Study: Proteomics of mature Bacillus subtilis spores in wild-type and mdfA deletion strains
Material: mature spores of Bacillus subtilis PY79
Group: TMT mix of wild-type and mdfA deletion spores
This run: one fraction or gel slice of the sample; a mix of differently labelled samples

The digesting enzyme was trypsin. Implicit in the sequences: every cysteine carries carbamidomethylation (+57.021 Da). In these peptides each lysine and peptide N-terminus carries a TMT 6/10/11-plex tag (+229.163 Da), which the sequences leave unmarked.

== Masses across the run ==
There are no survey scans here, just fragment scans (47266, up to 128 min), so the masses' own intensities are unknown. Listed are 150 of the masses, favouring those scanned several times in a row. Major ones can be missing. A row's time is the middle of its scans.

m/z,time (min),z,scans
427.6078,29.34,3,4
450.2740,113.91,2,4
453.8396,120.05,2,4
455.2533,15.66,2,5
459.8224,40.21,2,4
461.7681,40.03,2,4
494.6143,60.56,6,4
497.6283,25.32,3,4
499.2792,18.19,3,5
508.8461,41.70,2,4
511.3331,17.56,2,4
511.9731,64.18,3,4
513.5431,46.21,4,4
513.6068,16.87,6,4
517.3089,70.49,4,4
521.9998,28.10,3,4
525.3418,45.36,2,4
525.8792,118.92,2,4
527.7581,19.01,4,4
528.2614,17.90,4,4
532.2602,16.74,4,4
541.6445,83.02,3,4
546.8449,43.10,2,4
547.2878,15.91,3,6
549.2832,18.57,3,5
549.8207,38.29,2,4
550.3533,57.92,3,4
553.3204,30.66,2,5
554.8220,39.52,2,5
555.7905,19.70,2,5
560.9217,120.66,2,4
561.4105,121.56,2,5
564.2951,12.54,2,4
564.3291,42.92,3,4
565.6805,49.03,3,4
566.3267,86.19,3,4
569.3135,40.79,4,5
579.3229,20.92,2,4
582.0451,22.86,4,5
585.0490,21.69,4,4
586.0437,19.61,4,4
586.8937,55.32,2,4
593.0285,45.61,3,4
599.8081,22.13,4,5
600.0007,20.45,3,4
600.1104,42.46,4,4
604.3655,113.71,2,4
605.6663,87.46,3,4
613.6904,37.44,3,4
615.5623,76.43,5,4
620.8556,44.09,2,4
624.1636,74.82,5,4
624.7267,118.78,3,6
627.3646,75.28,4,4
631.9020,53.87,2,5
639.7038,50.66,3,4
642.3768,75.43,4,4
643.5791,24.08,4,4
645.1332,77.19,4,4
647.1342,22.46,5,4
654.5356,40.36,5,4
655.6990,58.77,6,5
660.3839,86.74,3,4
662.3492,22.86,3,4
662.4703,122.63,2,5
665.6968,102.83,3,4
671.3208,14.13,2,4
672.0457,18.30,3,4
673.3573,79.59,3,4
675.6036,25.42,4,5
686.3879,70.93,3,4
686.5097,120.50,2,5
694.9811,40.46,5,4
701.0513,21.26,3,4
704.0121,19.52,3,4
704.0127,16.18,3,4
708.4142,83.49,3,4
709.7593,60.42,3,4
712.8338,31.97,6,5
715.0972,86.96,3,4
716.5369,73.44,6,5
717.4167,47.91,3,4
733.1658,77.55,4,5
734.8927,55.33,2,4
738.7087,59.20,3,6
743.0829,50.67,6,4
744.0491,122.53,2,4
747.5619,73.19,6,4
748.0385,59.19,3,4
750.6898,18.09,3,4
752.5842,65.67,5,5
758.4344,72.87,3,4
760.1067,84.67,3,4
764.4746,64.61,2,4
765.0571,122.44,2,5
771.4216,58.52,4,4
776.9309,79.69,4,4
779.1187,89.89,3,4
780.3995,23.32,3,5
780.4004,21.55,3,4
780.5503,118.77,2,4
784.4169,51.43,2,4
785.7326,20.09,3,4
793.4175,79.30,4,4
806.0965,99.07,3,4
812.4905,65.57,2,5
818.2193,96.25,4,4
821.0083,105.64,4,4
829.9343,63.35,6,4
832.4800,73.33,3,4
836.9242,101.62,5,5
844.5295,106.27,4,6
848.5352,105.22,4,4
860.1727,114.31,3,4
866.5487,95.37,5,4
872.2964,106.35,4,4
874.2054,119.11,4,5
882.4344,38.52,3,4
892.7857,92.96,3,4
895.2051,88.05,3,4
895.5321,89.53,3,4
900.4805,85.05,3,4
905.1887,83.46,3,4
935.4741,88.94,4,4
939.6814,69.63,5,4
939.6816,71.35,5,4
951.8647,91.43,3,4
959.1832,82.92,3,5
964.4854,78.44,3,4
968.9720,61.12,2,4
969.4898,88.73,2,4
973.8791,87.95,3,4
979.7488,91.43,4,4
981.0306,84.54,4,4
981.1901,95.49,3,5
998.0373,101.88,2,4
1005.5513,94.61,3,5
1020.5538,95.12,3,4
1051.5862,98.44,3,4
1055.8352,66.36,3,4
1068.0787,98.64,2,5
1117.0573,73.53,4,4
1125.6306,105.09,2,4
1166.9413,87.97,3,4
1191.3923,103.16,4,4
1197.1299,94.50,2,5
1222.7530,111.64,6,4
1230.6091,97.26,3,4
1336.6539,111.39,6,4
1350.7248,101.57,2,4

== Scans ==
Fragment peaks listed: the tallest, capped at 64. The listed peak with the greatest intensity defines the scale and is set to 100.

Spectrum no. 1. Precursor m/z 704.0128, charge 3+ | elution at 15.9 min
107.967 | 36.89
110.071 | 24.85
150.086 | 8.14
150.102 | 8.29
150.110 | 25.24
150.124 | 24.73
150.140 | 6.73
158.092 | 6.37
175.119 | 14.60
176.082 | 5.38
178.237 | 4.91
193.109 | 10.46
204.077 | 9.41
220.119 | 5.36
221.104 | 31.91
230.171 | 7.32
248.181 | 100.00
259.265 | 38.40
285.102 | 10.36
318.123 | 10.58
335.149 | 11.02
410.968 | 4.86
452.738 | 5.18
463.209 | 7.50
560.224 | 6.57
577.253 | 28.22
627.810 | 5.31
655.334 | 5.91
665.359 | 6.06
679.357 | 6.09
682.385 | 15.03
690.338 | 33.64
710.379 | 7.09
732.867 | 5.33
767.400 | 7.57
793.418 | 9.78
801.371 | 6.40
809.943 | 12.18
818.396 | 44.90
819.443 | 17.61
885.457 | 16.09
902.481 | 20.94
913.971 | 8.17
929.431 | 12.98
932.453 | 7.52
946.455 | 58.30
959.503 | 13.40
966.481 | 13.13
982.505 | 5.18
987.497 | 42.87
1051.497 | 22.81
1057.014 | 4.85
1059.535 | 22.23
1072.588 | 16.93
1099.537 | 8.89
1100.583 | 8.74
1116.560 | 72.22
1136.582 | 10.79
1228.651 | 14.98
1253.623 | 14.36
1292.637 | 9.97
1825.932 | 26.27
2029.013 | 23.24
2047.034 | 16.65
Annotated peaks: 110.07 immonium H, 158.09 y(1)-17, 175.12 y(1), 230.17 intact tag, 318.12 y(2)-17, 335.15 y(2), 463.21 y(3), 560.22 y(4)-17, 577.25 y(4), 665.36 b(4)-64, 690.34 y(5), 732.87 y(12)-18^2, 767.40 b(11)^2, 793.42 b(5)-64, 801.37 y(6)-17, 818.40 y(6), 929.43 y(7)-17, 946.46 y(7), 987.50 b(7)-64, 1051.50 b(7), 1059.54 y(8), 1099.54 y(9)-17, 1100.58 b(8)-64, 1116.56 y(9), 1253.62 y(10), 1292.64 b(9)
Peptide matches:
  M[+15.9949]HNTQHGLQQLNQCR [0.99]

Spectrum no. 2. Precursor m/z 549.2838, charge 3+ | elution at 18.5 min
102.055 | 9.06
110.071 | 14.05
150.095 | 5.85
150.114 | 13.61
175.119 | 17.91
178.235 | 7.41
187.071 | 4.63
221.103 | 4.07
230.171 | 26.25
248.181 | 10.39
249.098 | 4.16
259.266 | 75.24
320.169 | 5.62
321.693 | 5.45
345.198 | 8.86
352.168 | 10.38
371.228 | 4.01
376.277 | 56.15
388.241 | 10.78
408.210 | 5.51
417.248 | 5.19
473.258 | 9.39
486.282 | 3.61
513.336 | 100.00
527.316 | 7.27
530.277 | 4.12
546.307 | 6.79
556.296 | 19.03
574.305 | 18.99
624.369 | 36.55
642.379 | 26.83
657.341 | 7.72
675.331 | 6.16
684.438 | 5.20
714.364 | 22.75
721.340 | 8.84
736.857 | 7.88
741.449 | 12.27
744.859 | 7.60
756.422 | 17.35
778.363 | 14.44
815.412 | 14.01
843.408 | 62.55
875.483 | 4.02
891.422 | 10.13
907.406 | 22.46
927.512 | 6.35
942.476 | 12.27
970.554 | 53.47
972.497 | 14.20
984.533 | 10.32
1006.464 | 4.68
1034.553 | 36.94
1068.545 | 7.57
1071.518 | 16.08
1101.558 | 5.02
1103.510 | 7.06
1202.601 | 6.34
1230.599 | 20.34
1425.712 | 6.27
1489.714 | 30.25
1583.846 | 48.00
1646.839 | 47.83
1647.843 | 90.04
Annotated peaks: 102.06 immonium E, 175.12 y(1), 230.17 intact tag, 388.24 b(2), 417.25 y(3), 527.32 b(3)-17, 624.37 b(4)-17, 675.33 y(5), 756.42 b(5)
Peptide matches:
  GTRPDTNEEIER [0.90]

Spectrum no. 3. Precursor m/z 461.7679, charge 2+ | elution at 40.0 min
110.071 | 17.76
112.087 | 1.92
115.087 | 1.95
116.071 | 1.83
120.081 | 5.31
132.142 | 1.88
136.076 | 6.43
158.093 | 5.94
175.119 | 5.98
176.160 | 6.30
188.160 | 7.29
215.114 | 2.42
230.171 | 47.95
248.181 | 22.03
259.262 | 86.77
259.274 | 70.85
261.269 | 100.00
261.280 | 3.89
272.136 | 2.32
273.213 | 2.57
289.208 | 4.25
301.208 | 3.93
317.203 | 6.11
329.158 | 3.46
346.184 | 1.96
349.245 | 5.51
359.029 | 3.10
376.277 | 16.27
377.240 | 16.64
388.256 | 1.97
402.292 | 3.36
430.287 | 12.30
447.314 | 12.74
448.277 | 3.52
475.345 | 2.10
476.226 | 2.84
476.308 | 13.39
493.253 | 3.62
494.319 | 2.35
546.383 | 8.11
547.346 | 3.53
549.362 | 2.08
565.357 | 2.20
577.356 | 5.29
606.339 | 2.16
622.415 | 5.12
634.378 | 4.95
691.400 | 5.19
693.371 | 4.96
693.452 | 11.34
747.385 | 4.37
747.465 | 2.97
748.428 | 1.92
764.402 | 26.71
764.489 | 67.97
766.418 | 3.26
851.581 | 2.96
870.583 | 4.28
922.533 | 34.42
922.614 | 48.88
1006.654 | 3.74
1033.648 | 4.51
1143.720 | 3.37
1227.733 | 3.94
Annotated peaks: 112.09 immonium R-17, 120.08 immonium F, 158.09 y(1)-17, 175.12 y(1), 215.11 y(2)-17, 230.17 intact tag, 272.14 y(3)-17, 289.21 a(1), 317.20 b(1), 329.16 y(4)-17, 346.18 y(4), 402.29 a(2), 430.29 b(2), 476.23 y(5)-17, 493.25 y(5), 549.36 a(3), 577.36 b(3), 606.34 y(6), 634.38 b(4), 691.40 b(5), 748.43 b(6), 922.53 precursor
Peptide matches:
  SLFGGGR [0.90]

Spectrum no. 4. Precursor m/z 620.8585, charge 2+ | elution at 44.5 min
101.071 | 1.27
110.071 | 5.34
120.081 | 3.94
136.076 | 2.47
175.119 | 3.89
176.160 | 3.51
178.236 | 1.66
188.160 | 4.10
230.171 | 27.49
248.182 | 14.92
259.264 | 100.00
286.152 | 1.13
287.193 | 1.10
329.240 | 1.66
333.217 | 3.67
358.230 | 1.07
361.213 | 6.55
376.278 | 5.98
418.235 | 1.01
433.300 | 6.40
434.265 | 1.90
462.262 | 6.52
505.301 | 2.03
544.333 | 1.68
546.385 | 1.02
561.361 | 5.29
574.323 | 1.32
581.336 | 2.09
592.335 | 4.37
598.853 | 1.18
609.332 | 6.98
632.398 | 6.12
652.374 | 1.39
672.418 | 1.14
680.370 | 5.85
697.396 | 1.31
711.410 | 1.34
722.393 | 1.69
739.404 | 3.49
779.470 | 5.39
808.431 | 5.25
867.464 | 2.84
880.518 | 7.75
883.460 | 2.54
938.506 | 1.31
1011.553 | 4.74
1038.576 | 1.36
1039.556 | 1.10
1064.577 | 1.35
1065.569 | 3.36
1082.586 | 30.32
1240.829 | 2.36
Annotated peaks: 101.07 immonium Q, 120.08 immonium F, 230.17 intact tag, 333.22 a(1), 361.21 b(1), 376.28 y(1), 433.30 y(2), 434.27 a(2), 462.26 b(2), 544.33 y(3)-17, 561.36 y(3), 581.34 a(3), 609.33 b(3), 632.40 y(4), 652.37 a(4), 680.37 b(4), 779.47 y(5), 808.43 b(5), 880.52 y(6)
Peptide matches:
  MTFAQGK [0.99]

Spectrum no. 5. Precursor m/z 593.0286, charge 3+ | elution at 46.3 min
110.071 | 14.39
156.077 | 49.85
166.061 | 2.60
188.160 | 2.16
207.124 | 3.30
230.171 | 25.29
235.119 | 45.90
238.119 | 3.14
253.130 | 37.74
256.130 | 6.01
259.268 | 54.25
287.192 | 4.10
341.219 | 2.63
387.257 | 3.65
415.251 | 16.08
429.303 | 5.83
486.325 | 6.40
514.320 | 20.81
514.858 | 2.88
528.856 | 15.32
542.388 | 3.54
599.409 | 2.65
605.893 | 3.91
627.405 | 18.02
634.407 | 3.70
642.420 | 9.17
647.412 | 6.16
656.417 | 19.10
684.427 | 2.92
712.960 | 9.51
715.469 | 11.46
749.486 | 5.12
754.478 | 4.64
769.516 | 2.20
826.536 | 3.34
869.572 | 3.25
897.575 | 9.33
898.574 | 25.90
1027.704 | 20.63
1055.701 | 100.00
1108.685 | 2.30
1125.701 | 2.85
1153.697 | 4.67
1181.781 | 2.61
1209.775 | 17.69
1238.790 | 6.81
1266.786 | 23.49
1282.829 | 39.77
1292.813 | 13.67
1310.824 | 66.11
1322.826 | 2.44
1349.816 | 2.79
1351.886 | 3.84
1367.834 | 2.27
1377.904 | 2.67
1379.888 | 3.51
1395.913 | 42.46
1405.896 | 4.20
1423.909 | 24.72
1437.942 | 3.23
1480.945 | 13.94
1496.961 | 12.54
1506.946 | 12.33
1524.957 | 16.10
Annotated peaks: 110.07 immonium H, 156.08 y(1), 230.17 intact tag, 235.12 y(2)-18, 238.12 internal-PGT-18, 253.13 y(2), 256.13 internal-PGT, 287.19 b(1), 341.22 internal-QVL, 387.26 a(2), 415.25 b(2), 429.30 internal-AK, 486.33 a(3), 514.32 b(3), 542.39 internal-LAK, 599.41 a(4), 627.41 b(4), 1027.70 a(6), 1055.70 b(6), 1181.78 a(8), 1209.78 b(8), 1282.83 a(9), 1292.81 b(9)-18, 1310.82 b(9), 1395.91 a(10), 1405.90 b(10)-18, 1423.91 b(10), 1496.96 a(11), 1506.95 b(11)-18, 1524.96 b(11)
Peptide matches:
  GQVLAKPGTITPH [0.99]

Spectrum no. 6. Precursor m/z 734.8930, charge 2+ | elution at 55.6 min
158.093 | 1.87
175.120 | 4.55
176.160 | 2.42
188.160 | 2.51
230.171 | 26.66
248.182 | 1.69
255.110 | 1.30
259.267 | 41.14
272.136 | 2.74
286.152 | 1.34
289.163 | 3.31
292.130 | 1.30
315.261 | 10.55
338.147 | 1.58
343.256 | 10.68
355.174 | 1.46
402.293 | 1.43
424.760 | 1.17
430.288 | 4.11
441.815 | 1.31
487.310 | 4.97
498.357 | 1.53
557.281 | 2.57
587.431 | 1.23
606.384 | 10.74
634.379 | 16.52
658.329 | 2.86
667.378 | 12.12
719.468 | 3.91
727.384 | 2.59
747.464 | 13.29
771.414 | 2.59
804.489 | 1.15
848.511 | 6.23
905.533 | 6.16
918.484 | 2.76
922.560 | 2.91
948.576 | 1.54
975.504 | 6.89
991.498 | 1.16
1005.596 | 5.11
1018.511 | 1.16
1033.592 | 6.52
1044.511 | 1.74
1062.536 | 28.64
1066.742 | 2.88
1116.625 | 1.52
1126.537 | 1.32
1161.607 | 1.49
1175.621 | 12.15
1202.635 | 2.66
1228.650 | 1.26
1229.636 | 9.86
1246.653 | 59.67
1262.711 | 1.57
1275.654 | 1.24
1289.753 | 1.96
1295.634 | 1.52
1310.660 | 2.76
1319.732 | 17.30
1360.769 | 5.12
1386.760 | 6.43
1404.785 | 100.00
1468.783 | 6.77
Annotated peaks: 158.09 y(1)-17, 175.12 y(1), 230.17 intact tag, 272.14 y(2)-17, 289.16 y(2), 315.26 a(1), 343.26 b(1), 402.29 a(2), 430.29 b(2), 487.31 b(3), 557.28 y(5)-64, 606.38 a(4), 634.38 b(4), 658.33 y(6)-64, 719.47 a(5), 747.46 b(5), 771.41 y(7)-64, 848.51 b(6), 905.53 b(7), 918.48 y(8)-64, 975.50 y(9)-64, 1005.60 a(8), 1033.59 b(8), 1062.54 y(10)-64, 1116.63 b(9)-64, 1126.54 y(10), 1468.78 precursor
Peptide matches:
  ISGFITGQM[+15.9949]NR [0.99]

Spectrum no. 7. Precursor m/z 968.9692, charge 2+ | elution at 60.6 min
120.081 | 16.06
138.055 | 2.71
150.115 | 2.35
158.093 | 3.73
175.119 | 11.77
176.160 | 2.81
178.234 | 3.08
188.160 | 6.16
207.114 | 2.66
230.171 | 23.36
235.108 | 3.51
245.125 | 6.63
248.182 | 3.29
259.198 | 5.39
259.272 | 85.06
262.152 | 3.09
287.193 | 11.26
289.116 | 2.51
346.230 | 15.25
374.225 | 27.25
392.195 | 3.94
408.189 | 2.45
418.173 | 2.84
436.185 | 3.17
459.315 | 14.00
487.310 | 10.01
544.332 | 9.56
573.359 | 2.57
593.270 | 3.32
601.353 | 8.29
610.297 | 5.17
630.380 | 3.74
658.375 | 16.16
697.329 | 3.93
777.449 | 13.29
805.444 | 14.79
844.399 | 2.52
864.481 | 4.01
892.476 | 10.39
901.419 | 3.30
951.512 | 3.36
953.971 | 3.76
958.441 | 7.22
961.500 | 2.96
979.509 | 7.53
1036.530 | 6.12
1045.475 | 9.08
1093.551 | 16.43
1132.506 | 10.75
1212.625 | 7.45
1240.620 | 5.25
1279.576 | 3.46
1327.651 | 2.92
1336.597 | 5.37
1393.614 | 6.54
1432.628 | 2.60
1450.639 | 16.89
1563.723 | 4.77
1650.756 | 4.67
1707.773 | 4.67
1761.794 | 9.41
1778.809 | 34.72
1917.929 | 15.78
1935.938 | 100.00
Annotated peaks: 120.08 immonium F, 158.09 y(1)-17, 175.12 y(1), 207.11 internal-FS-28, 230.17 intact tag, 235.11 internal-FS, 245.13 y(2)-17, 259.20 a(1), 262.15 y(2), 287.19 b(1), 289.12 internal-SSGG, 346.23 a(2), 374.23 b(2), 392.20 y(3)-17, 459.32 a(3), 487.31 b(3), 544.33 b(4), 573.36 a(5), 593.27 y(6)-17, 601.35 b(5), 610.30 y(6), 630.38 a(6), 658.38 b(6), 697.33 y(7), 777.45 a(7), 805.44 b(7), 844.40 y(8), 864.48 a(8), 892.48 b(8), 901.42 y(9), 951.51 a(9), 958.44 y(10), 961.50 b(9)-18, 979.51 b(9), 1036.53 b(10), 1045.48 y(11), 1093.55 b(11), 1132.51 y(12), 1212.63 a(12), 1240.62 b(12), 1279.58 y(13), 1327.65 b(13), 1336.60 y(14), 1393.61 y(15), 1432.63 y(16)-18, 1450.64 y(16), 1563.72 y(17), 1650.76 y(18)
Peptide matches:
  GSLGGGFSSGGFSGGSFSR [0.99]

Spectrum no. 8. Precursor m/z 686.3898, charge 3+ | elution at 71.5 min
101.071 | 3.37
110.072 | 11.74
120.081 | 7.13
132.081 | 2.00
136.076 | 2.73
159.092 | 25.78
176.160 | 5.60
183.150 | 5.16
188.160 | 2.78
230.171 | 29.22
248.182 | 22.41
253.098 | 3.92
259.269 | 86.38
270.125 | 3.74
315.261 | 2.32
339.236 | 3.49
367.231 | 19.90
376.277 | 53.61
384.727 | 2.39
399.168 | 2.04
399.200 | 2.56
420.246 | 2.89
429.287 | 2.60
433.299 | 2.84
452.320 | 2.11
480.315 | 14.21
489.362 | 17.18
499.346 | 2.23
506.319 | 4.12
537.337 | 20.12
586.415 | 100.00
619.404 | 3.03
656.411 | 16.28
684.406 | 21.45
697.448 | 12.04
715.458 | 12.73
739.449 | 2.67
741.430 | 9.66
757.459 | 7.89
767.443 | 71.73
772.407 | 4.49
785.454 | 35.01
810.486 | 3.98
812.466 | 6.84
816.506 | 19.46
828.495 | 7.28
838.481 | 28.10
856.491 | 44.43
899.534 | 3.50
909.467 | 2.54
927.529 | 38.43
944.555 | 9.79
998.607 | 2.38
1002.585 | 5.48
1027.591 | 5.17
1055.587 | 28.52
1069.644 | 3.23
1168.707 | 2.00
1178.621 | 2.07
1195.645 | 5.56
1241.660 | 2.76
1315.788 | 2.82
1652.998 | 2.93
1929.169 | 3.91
Annotated peaks: 101.07 immonium Q, 110.07 immonium H, 120.08 immonium F, 159.09 immonium W, 230.17 intact tag, 339.24 a(1), 367.23 b(1), 376.28 y(1), 452.32 a(2), 480.32 b(2), 489.36 y(2), 537.34 b(3), 586.42 y(3), 656.41 a(4), 684.41 b(4), 697.45 y(4)-18, 715.46 y(4), 757.46 a(5), 767.44 b(5)-18, 785.45 b(5), 816.51 y(5), 828.50 a(6), 838.48 b(6)-18, 856.49 b(6), 899.53 a(7), 927.53 b(7), 1002.59 y(6), 1027.59 a(8), 1055.59 b(8), 1241.66 b(9)
Peptide matches:
  HLGFTAAQWTEPIK [0.99]

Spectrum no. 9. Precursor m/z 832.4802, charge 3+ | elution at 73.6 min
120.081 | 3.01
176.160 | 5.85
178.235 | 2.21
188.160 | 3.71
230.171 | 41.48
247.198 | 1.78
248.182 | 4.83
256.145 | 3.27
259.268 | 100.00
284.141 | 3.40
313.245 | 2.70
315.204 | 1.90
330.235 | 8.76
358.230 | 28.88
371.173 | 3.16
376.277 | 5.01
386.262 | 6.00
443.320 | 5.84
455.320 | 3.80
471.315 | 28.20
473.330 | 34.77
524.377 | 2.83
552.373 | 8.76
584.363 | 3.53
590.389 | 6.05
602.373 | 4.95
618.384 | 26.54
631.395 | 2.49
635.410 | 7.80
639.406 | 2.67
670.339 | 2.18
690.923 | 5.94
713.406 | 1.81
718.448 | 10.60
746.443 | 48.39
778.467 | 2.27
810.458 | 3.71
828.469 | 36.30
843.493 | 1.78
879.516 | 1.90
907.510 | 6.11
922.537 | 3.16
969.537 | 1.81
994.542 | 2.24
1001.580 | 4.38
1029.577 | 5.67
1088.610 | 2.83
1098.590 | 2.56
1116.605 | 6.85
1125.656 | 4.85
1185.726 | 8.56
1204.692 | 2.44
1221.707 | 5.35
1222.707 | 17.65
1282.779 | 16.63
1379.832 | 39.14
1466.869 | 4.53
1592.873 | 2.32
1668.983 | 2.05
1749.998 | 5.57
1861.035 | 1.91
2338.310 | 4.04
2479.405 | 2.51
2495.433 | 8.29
Annotated peaks: 120.08 immonium F, 230.17 intact tag, 256.15 internal-PW-28, 284.14 internal-PW, 330.24 a(1), 358.23 b(1), 371.17 internal-PWS, 376.28 y(1), 443.32 a(2), 455.32 y(2)-18, 471.32 b(2), 473.33 y(2), 552.37 internal-PPK, 584.36 y(3)-18, 590.39 a(3), 602.37 y(3), 618.38 b(3), 639.41 internal-SPPK, 713.41 y(4)-18, 718.45 a(4), 746.44 b(4), 778.47 internal-PPKPE, 810.46 y(5)-18, 828.47 y(5), 843.49 b(5), 907.51 internal-PPKPEE, 922.54 internal-PWSPPK, 1001.58 a(6), 1029.58 b(6), 1088.61 a(7), 1098.59 b(7)-18, 1116.61 b(7), 1185.73 y(6), 1282.78 y(7), 1379.83 y(8), 1466.87 y(9), 1750.00 y(11), 1861.04 y(12)-17, 2495.43 precursor
Peptide matches:
  QLFQPWSPPKPEEPK [0.99]

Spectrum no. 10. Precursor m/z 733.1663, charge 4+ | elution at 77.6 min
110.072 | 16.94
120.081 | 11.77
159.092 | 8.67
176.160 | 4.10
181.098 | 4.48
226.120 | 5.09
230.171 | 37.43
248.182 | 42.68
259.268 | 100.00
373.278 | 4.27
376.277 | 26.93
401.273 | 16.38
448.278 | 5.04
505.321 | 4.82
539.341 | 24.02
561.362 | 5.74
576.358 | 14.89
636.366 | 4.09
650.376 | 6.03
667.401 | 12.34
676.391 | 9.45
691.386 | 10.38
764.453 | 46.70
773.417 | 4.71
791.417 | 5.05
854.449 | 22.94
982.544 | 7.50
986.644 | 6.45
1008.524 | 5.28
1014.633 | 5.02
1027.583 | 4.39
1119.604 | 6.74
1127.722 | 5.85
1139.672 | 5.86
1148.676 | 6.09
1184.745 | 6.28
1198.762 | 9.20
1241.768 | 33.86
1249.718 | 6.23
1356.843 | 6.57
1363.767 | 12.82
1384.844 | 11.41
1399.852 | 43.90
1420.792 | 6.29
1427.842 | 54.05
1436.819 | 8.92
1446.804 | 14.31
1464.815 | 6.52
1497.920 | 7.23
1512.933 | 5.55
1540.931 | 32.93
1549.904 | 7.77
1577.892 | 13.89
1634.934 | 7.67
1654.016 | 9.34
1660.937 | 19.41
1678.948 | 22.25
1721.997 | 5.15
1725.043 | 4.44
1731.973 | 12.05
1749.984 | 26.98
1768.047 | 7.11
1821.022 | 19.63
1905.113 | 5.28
Annotated peaks: 120.08 immonium F, 230.17 intact tag, 376.28 y(1), 448.28 b(2), 539.34 y(2), 561.36 b(3), 650.38 y(3)-17, 667.40 y(3), 676.39 b(4), 764.45 y(4), 791.42 b(5), 1148.68 b(6), 1249.72 b(7), 1363.77 b(8), 1436.82 a(9), 1446.80 b(9)-18, 1464.82 b(9), 1549.90 a(10), 1577.89 b(10), 1660.94 b(11)-18, 1678.95 b(11), 1722.00 a(12), 1731.97 b(12)-18, 1749.98 b(12), 1821.02 b(13)
Peptide matches:
  AFLN[+0.9840]DKTNTITAAPTFPQYK [0.99]

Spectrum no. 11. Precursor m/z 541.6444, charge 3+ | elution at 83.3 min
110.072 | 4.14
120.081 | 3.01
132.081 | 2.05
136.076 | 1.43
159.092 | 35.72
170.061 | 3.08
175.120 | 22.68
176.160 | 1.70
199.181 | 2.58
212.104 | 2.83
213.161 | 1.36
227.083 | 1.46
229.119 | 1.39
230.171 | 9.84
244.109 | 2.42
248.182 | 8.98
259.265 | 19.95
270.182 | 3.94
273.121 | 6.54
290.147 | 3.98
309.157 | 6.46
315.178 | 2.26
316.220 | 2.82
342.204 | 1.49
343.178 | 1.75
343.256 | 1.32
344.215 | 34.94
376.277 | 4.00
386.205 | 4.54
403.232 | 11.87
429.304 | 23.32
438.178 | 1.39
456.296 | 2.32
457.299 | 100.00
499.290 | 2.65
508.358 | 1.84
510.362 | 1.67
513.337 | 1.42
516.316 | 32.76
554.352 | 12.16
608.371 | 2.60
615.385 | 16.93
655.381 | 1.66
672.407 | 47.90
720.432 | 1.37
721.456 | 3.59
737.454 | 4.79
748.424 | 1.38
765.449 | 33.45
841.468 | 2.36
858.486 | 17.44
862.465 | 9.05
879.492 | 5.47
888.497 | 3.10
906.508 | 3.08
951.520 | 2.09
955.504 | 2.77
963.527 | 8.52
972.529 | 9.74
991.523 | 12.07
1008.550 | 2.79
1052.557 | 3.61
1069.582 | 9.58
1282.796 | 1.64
Annotated peaks: 159.09 immonium W, 175.12 y(1), 212.10 internal-PN, 213.16 internal-VL, 229.12 internal-LD, 230.17 intact tag, 244.11 internal-WG, 270.18 internal-GVL, 273.12 y(2)-17, 290.15 y(2), 309.16 internal-PPN, 316.22 a(1), 342.20 internal-LLD, 343.18 internal-WGV, 344.22 b(1), 386.21 y(3)-17, 403.23 y(3), 429.30 a(2), 457.30 b(2), 499.29 y(4)-17, 516.32 y(4), 554.35 b(3), 615.39 y(5), 655.38 y(6)-17, 672.41 y(6), 737.45 a(5), 748.42 b(5)-17, 765.45 b(5), 841.47 y(7)-17, 858.49 y(7), 951.52 b(6), 955.50 y(8)-17, 972.53 y(8), 991.52 b(7)-17, 1008.55 b(7), 1052.56 y(9)-17, 1069.58 y(9)
Peptide matches:
  NLPPNWGVLLDR [0.99]

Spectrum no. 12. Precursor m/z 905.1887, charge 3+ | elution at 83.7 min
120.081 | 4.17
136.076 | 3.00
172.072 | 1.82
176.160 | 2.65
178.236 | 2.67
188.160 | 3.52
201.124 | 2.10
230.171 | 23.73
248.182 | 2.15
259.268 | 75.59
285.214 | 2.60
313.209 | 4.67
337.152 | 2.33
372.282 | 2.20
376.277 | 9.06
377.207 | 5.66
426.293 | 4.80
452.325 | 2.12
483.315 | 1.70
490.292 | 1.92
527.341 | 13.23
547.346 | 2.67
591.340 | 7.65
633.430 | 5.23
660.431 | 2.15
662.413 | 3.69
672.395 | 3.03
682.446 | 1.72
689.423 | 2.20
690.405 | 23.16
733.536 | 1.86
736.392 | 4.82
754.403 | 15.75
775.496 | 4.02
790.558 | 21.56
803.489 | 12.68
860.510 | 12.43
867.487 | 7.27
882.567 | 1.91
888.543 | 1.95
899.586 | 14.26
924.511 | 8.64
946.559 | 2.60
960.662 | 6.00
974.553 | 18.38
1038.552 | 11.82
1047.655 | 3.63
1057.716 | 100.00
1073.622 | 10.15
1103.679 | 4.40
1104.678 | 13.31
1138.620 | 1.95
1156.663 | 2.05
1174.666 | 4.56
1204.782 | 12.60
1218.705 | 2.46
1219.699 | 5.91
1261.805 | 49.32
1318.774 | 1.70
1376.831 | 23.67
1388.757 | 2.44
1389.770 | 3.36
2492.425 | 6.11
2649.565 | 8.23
Annotated peaks: 120.08 immonium F, 136.08 immonium Y, 172.07 internal-GN, 201.12 internal-VT, 230.17 intact tag, 376.28 y(1), 377.21 b(1), 426.29 b(2)-64, 452.33 y(4)^2, 490.29 b(2), 527.34 b(3)-64, 591.34 b(3), 682.45 internal-PGIGK, 690.41 b(4)-64, 733.54 y(2), 736.39 b(4)-18, 754.40 b(4), 790.56 y(3), 803.49 b(5)-64, 860.51 b(6)-64, 867.49 b(5), 924.51 b(6), 960.66 y(5), 974.55 b(7)-64, 1038.55 b(7), 1057.72 y(6), 1073.62 b(8)-64, 1174.67 b(9)-64, 1204.78 y(7), 1261.81 y(8), 1376.83 y(9)
Peptide matches:
  M[+15.9949]LTYIGNVTVN[+0.9840]GFPGIGKK [0.99]

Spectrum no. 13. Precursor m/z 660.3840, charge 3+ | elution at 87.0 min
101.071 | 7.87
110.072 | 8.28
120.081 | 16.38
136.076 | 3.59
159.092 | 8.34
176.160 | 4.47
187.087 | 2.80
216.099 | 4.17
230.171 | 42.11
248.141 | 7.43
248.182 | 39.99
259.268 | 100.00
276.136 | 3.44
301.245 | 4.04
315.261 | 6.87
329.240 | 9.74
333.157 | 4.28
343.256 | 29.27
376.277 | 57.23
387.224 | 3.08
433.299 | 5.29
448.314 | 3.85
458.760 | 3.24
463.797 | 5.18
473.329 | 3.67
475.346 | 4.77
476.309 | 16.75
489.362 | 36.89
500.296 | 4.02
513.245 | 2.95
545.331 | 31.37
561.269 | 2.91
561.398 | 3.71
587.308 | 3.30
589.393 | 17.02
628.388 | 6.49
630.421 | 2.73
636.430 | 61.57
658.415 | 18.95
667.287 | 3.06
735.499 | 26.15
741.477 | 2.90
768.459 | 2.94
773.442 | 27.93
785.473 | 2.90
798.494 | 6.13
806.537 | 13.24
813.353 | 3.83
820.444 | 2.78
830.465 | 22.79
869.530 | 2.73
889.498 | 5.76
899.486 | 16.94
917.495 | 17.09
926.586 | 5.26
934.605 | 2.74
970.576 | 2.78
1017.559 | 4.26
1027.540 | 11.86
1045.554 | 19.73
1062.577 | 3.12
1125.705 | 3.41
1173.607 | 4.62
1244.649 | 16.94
Annotated peaks: 101.07 immonium Q, 120.08 immonium F, 159.09 immonium W, 216.10 internal-SQ, 230.17 intact tag, 315.26 a(1), 343.26 b(1), 376.28 y(1), 489.36 y(2), 545.33 b(2), 630.42 a(3), 636.43 y(3), 658.42 b(3), 735.50 y(4), 773.44 b(4), 806.54 y(5), 830.47 b(5), 889.50 a(6), 899.49 b(6)-18, 917.50 b(6), 1017.56 a(7), 1027.54 b(7)-18, 1045.55 b(7), 1173.61 b(8), 1244.65 b(9)
Peptide matches:
  LW[+15.9949]IDGSQQAVFLK [0.90]

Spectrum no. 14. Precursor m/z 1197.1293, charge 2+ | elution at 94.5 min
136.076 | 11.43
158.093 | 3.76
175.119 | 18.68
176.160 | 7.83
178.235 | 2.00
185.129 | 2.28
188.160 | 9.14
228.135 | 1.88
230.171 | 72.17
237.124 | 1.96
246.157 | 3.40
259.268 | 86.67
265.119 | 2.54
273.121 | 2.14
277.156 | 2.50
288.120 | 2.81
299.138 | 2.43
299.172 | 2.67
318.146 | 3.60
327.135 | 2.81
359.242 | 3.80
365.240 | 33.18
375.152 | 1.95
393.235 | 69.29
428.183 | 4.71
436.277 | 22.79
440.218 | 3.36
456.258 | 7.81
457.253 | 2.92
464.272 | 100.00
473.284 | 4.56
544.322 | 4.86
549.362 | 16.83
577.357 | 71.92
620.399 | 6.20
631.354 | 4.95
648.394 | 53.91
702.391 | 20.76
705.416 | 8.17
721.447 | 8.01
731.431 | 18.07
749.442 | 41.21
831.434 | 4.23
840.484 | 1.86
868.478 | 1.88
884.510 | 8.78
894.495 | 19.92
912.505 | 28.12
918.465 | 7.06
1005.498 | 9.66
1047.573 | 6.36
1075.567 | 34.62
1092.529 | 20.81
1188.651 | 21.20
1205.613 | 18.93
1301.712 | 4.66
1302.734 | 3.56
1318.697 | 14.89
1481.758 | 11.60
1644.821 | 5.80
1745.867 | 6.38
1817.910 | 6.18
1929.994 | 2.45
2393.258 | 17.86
Annotated peaks: 136.08 immonium Y, 158.09 y(1)-17, 175.12 y(1), 185.13 internal-AL, 228.14 internal-NL, 230.17 intact tag, 237.12 internal-TY-28, 246.16 y(2), 265.12 internal-TY, 273.12 internal-SAN, 277.16 internal-YL, 288.12 internal-SEA, 299.14 internal-YY-28, 299.17 internal-ANL, 327.14 internal-YY, 359.24 y(3), 365.24 a(1), 375.15 internal-SSEA, 393.24 b(1), 428.18 internal-TYY, 436.28 a(2), 440.22 internal-YYL, 456.26 y(4)-17, 464.27 b(2), 473.28 y(4), 544.32 y(5), 549.36 a(3), 577.36 b(3), 620.40 a(4), 631.35 y(6), 648.39 b(4), 702.39 y(7), 721.45 a(5), 731.43 b(5)-18, 749.44 b(5), 831.43 y(8), 884.51 a(6), 894.50 b(6)-18, 912.51 b(6), 918.47 y(9), 1005.50 y(10), 1047.57 a(7), 1075.57 b(7), 1092.53 y(11), 1188.65 b(8), 1205.61 y(12), 1318.70 y(13), 1481.76 y(14), 1644.82 y(15), 1745.87 y(16), 1929.99 y(18), 2393.26 precursor
Peptide matches:
  YALATYYLLSSSEASANLAR [0.99]

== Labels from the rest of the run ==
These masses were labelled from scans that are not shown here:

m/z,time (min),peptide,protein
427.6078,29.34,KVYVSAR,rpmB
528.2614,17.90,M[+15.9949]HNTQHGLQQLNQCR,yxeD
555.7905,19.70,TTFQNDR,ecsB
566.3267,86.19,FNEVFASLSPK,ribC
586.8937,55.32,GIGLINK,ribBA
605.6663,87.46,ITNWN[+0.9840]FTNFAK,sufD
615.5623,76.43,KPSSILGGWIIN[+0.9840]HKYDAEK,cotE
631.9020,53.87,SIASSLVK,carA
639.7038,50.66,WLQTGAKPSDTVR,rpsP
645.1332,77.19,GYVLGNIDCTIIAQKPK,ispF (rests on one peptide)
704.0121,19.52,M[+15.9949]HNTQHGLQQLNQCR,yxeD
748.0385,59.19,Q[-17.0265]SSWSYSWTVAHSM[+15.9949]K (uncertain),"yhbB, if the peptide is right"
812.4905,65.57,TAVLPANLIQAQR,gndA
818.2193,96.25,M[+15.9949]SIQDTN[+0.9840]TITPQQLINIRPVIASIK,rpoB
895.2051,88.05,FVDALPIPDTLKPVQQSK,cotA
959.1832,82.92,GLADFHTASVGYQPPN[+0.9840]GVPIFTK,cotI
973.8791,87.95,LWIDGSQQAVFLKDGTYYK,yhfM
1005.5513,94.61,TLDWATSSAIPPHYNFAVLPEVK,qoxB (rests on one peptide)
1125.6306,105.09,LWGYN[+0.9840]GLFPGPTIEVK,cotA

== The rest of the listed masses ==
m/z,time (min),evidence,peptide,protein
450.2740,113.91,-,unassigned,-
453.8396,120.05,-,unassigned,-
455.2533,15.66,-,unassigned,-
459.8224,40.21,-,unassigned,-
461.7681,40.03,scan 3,SLFGGGR,smc
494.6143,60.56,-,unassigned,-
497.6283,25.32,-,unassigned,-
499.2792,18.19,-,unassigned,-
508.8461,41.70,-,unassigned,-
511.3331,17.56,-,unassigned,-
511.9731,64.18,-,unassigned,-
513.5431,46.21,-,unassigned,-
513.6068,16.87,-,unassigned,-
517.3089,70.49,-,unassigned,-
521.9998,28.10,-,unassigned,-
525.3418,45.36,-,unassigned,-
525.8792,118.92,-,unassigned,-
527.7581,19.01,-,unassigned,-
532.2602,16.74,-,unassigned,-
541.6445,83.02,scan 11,NLPPNWGVLLDR,cotR
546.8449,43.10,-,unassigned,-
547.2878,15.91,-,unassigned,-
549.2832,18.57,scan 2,GTRPDTNEEIER,fusA
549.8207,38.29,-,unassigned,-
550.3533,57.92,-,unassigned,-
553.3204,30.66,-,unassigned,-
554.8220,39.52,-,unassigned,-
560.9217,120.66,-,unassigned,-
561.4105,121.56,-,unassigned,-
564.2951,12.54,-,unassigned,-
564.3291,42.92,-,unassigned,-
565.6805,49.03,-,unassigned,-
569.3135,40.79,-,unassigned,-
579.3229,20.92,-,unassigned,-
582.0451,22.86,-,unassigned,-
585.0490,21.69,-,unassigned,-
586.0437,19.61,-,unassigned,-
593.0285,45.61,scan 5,GQVLAKPGTITPH,tuf
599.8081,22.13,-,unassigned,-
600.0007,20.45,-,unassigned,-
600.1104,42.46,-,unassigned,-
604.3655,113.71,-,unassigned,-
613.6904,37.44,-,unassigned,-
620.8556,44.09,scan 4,MTFAQGK,ytcC
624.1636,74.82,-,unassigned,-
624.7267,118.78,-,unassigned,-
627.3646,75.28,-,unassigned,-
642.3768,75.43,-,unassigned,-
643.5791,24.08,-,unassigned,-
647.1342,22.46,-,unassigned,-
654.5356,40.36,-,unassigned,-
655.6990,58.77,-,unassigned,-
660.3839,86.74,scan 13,LW[+15.9949]IDGSQQAVFLK,yhfM
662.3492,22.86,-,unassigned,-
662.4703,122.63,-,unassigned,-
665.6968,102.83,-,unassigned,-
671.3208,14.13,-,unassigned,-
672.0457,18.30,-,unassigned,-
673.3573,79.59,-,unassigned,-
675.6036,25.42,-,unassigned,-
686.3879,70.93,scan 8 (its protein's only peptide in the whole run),HLGFTAAQWTEPIK,vmlR (rests on one peptide)
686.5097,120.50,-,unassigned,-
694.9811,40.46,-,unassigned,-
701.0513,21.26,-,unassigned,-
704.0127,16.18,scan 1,M[+15.9949]HNTQHGLQQLNQCR,yxeD
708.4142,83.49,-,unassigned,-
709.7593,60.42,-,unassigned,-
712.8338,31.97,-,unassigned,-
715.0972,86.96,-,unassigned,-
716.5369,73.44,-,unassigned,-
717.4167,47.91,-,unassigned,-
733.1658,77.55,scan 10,AFLN[+0.9840]DKTNTITAAPTFPQYK,hisC
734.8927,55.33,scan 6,ISGFITGQM[+15.9949]NR,yhcM
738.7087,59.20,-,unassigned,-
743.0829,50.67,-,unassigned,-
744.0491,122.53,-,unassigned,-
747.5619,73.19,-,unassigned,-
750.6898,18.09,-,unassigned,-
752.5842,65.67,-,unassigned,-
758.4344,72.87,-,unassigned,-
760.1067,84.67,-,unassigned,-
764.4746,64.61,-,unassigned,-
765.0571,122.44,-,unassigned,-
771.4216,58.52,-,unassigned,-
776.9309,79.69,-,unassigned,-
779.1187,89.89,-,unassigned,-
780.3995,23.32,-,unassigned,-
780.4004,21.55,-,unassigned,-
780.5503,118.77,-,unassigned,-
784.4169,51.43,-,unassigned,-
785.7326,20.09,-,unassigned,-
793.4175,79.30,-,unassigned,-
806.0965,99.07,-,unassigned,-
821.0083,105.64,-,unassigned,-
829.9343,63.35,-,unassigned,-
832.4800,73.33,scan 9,QLFQPWSPPKPEEPK,safA
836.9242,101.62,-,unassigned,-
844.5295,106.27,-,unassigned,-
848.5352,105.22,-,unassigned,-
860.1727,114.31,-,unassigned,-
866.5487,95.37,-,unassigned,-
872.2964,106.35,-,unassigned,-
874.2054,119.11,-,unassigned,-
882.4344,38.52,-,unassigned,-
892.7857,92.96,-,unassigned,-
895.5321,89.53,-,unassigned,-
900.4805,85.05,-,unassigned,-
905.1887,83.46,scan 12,M[+15.9949]LTYIGNVTVN[+0.9840]GFPGIGKK,pyc
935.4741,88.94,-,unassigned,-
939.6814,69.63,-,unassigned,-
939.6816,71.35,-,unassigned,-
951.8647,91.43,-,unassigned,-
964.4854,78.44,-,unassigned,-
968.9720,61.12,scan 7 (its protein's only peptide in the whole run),GSLGGGFSSGGFSGGSFSR,"KRT10 of Homo sapiens (or a close relative), a contaminant (rests on one peptide)"
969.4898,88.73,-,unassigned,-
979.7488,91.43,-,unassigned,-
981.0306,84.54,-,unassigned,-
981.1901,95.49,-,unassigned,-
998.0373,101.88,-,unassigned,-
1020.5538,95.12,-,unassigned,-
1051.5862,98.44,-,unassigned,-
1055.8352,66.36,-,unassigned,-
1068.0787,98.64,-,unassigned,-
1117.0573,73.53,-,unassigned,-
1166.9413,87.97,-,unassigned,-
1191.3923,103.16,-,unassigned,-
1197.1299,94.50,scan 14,YALATYYLLSSSEASANLAR,gatA
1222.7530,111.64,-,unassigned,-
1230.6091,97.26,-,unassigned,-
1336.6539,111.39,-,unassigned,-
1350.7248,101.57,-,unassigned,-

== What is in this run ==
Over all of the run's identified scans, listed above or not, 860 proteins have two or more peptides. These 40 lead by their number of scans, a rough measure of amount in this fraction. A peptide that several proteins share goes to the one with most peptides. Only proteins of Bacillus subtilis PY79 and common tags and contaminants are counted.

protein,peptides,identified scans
"Elongation factor Tu (tuf, P33166)",21,92
"Laccase (cotA, P07788)",21,90
"DNA-directed RNA polymerase subunit beta' (rpoC, P37871)",35,73
"Spore coat protein E (cotE, P14016)",16,71
"Elongation factor G (fusA, P80868)",19,69
"Uncharacterized FAD-linked oxidoreductase YvdP (yvdP, O06997)",14,59
"Surfactin synthase subunit 2 (srfAB, Q04747)",30,56
"DNA-directed RNA polymerase subunit beta (rpoB, P37870)",27,56
"Probable fructose-bisphosphate aldolase (fbaA, P13243)",16,52
"Cortical fragment-lytic enzyme (sleL, P37531)",16,52
"Small, acid-soluble spore protein A (sspA, P04831)",13,52
"Enolase (eno, P37869)",15,47
"Spore coat protein I (cotI, O34656)",13,46
"Pyruvate carboxylase (pyc, Q9KWU4)",19,40
"Putative sporulation hydrolase CotR (cotR, O06996)",15,40
"Transketolase (tkt, P45694)",19,37
"Polyribonucleotide nucleotidyltransferase (pnp, P50849)",18,37
"Chaperonin GroEL (groEL, P28598)",20,34
"Spore coat protein SA (cotSA, P46915)",16,34
"NAD-dependent malic enzyme 3 (malS, O34389)",16,34
"Dihydrolipoyllysine-residue acetyltransferase component of pyruvate dehydrogenase complex (pdhC, P21883)",14,34
"Pyruvate dehydrogenase E1 component subunit beta (pdhB, P21882)",9,33
"Glucose 1-dehydrogenase (gdh, P12310)",12,32
"Dihydrolipoyl dehydrogenase (pdhD, P21880)",10,32
"DEAD-box ATP-dependent RNA helicase CshA (cshA, P96614)",14,31
"Superoxide dismutase [Mn] (sodA, P54375)",9,31
"Glutamyl-tRNA(Gln) amidotransferase subunit A (gatA, O06491)",8,31
"Spore coat protein GerQ (gerQ, P39620)",7,31
"Uncharacterized protein YxeD (yxeD, P54943)",4,31
"Negative regulator of genetic competence ClpC/MecB (clpC, P37571)",15,30
"Probable NADH-dependent butanol dehydrogenase 1 (yugJ, O05239)",13,30
"Putative aldehyde dehydrogenase DhaS (dhaS, O34660)",13,30
"Global transcriptional regulator CodY (codY, P39779)",11,29
"Catalase X (katX, P94377)",13,28
"Glyceraldehyde-3-phosphate dehydrogenase 1 (gapA, P09124)",13,28
"NADH dehydrogenase-like protein YumB (yumB, O05267)",12,28
"Spore coat protein F-like protein YhcQ (yhcQ, P54601)",12,28
"Small ribosomal subunit protein uS4 (rpsD, P21466)",9,28
"Small, acid-soluble spore protein gamma-type (sspE, P07784)",8,28
"Chaperone protein DnaK (dnaK, P17820)",16,27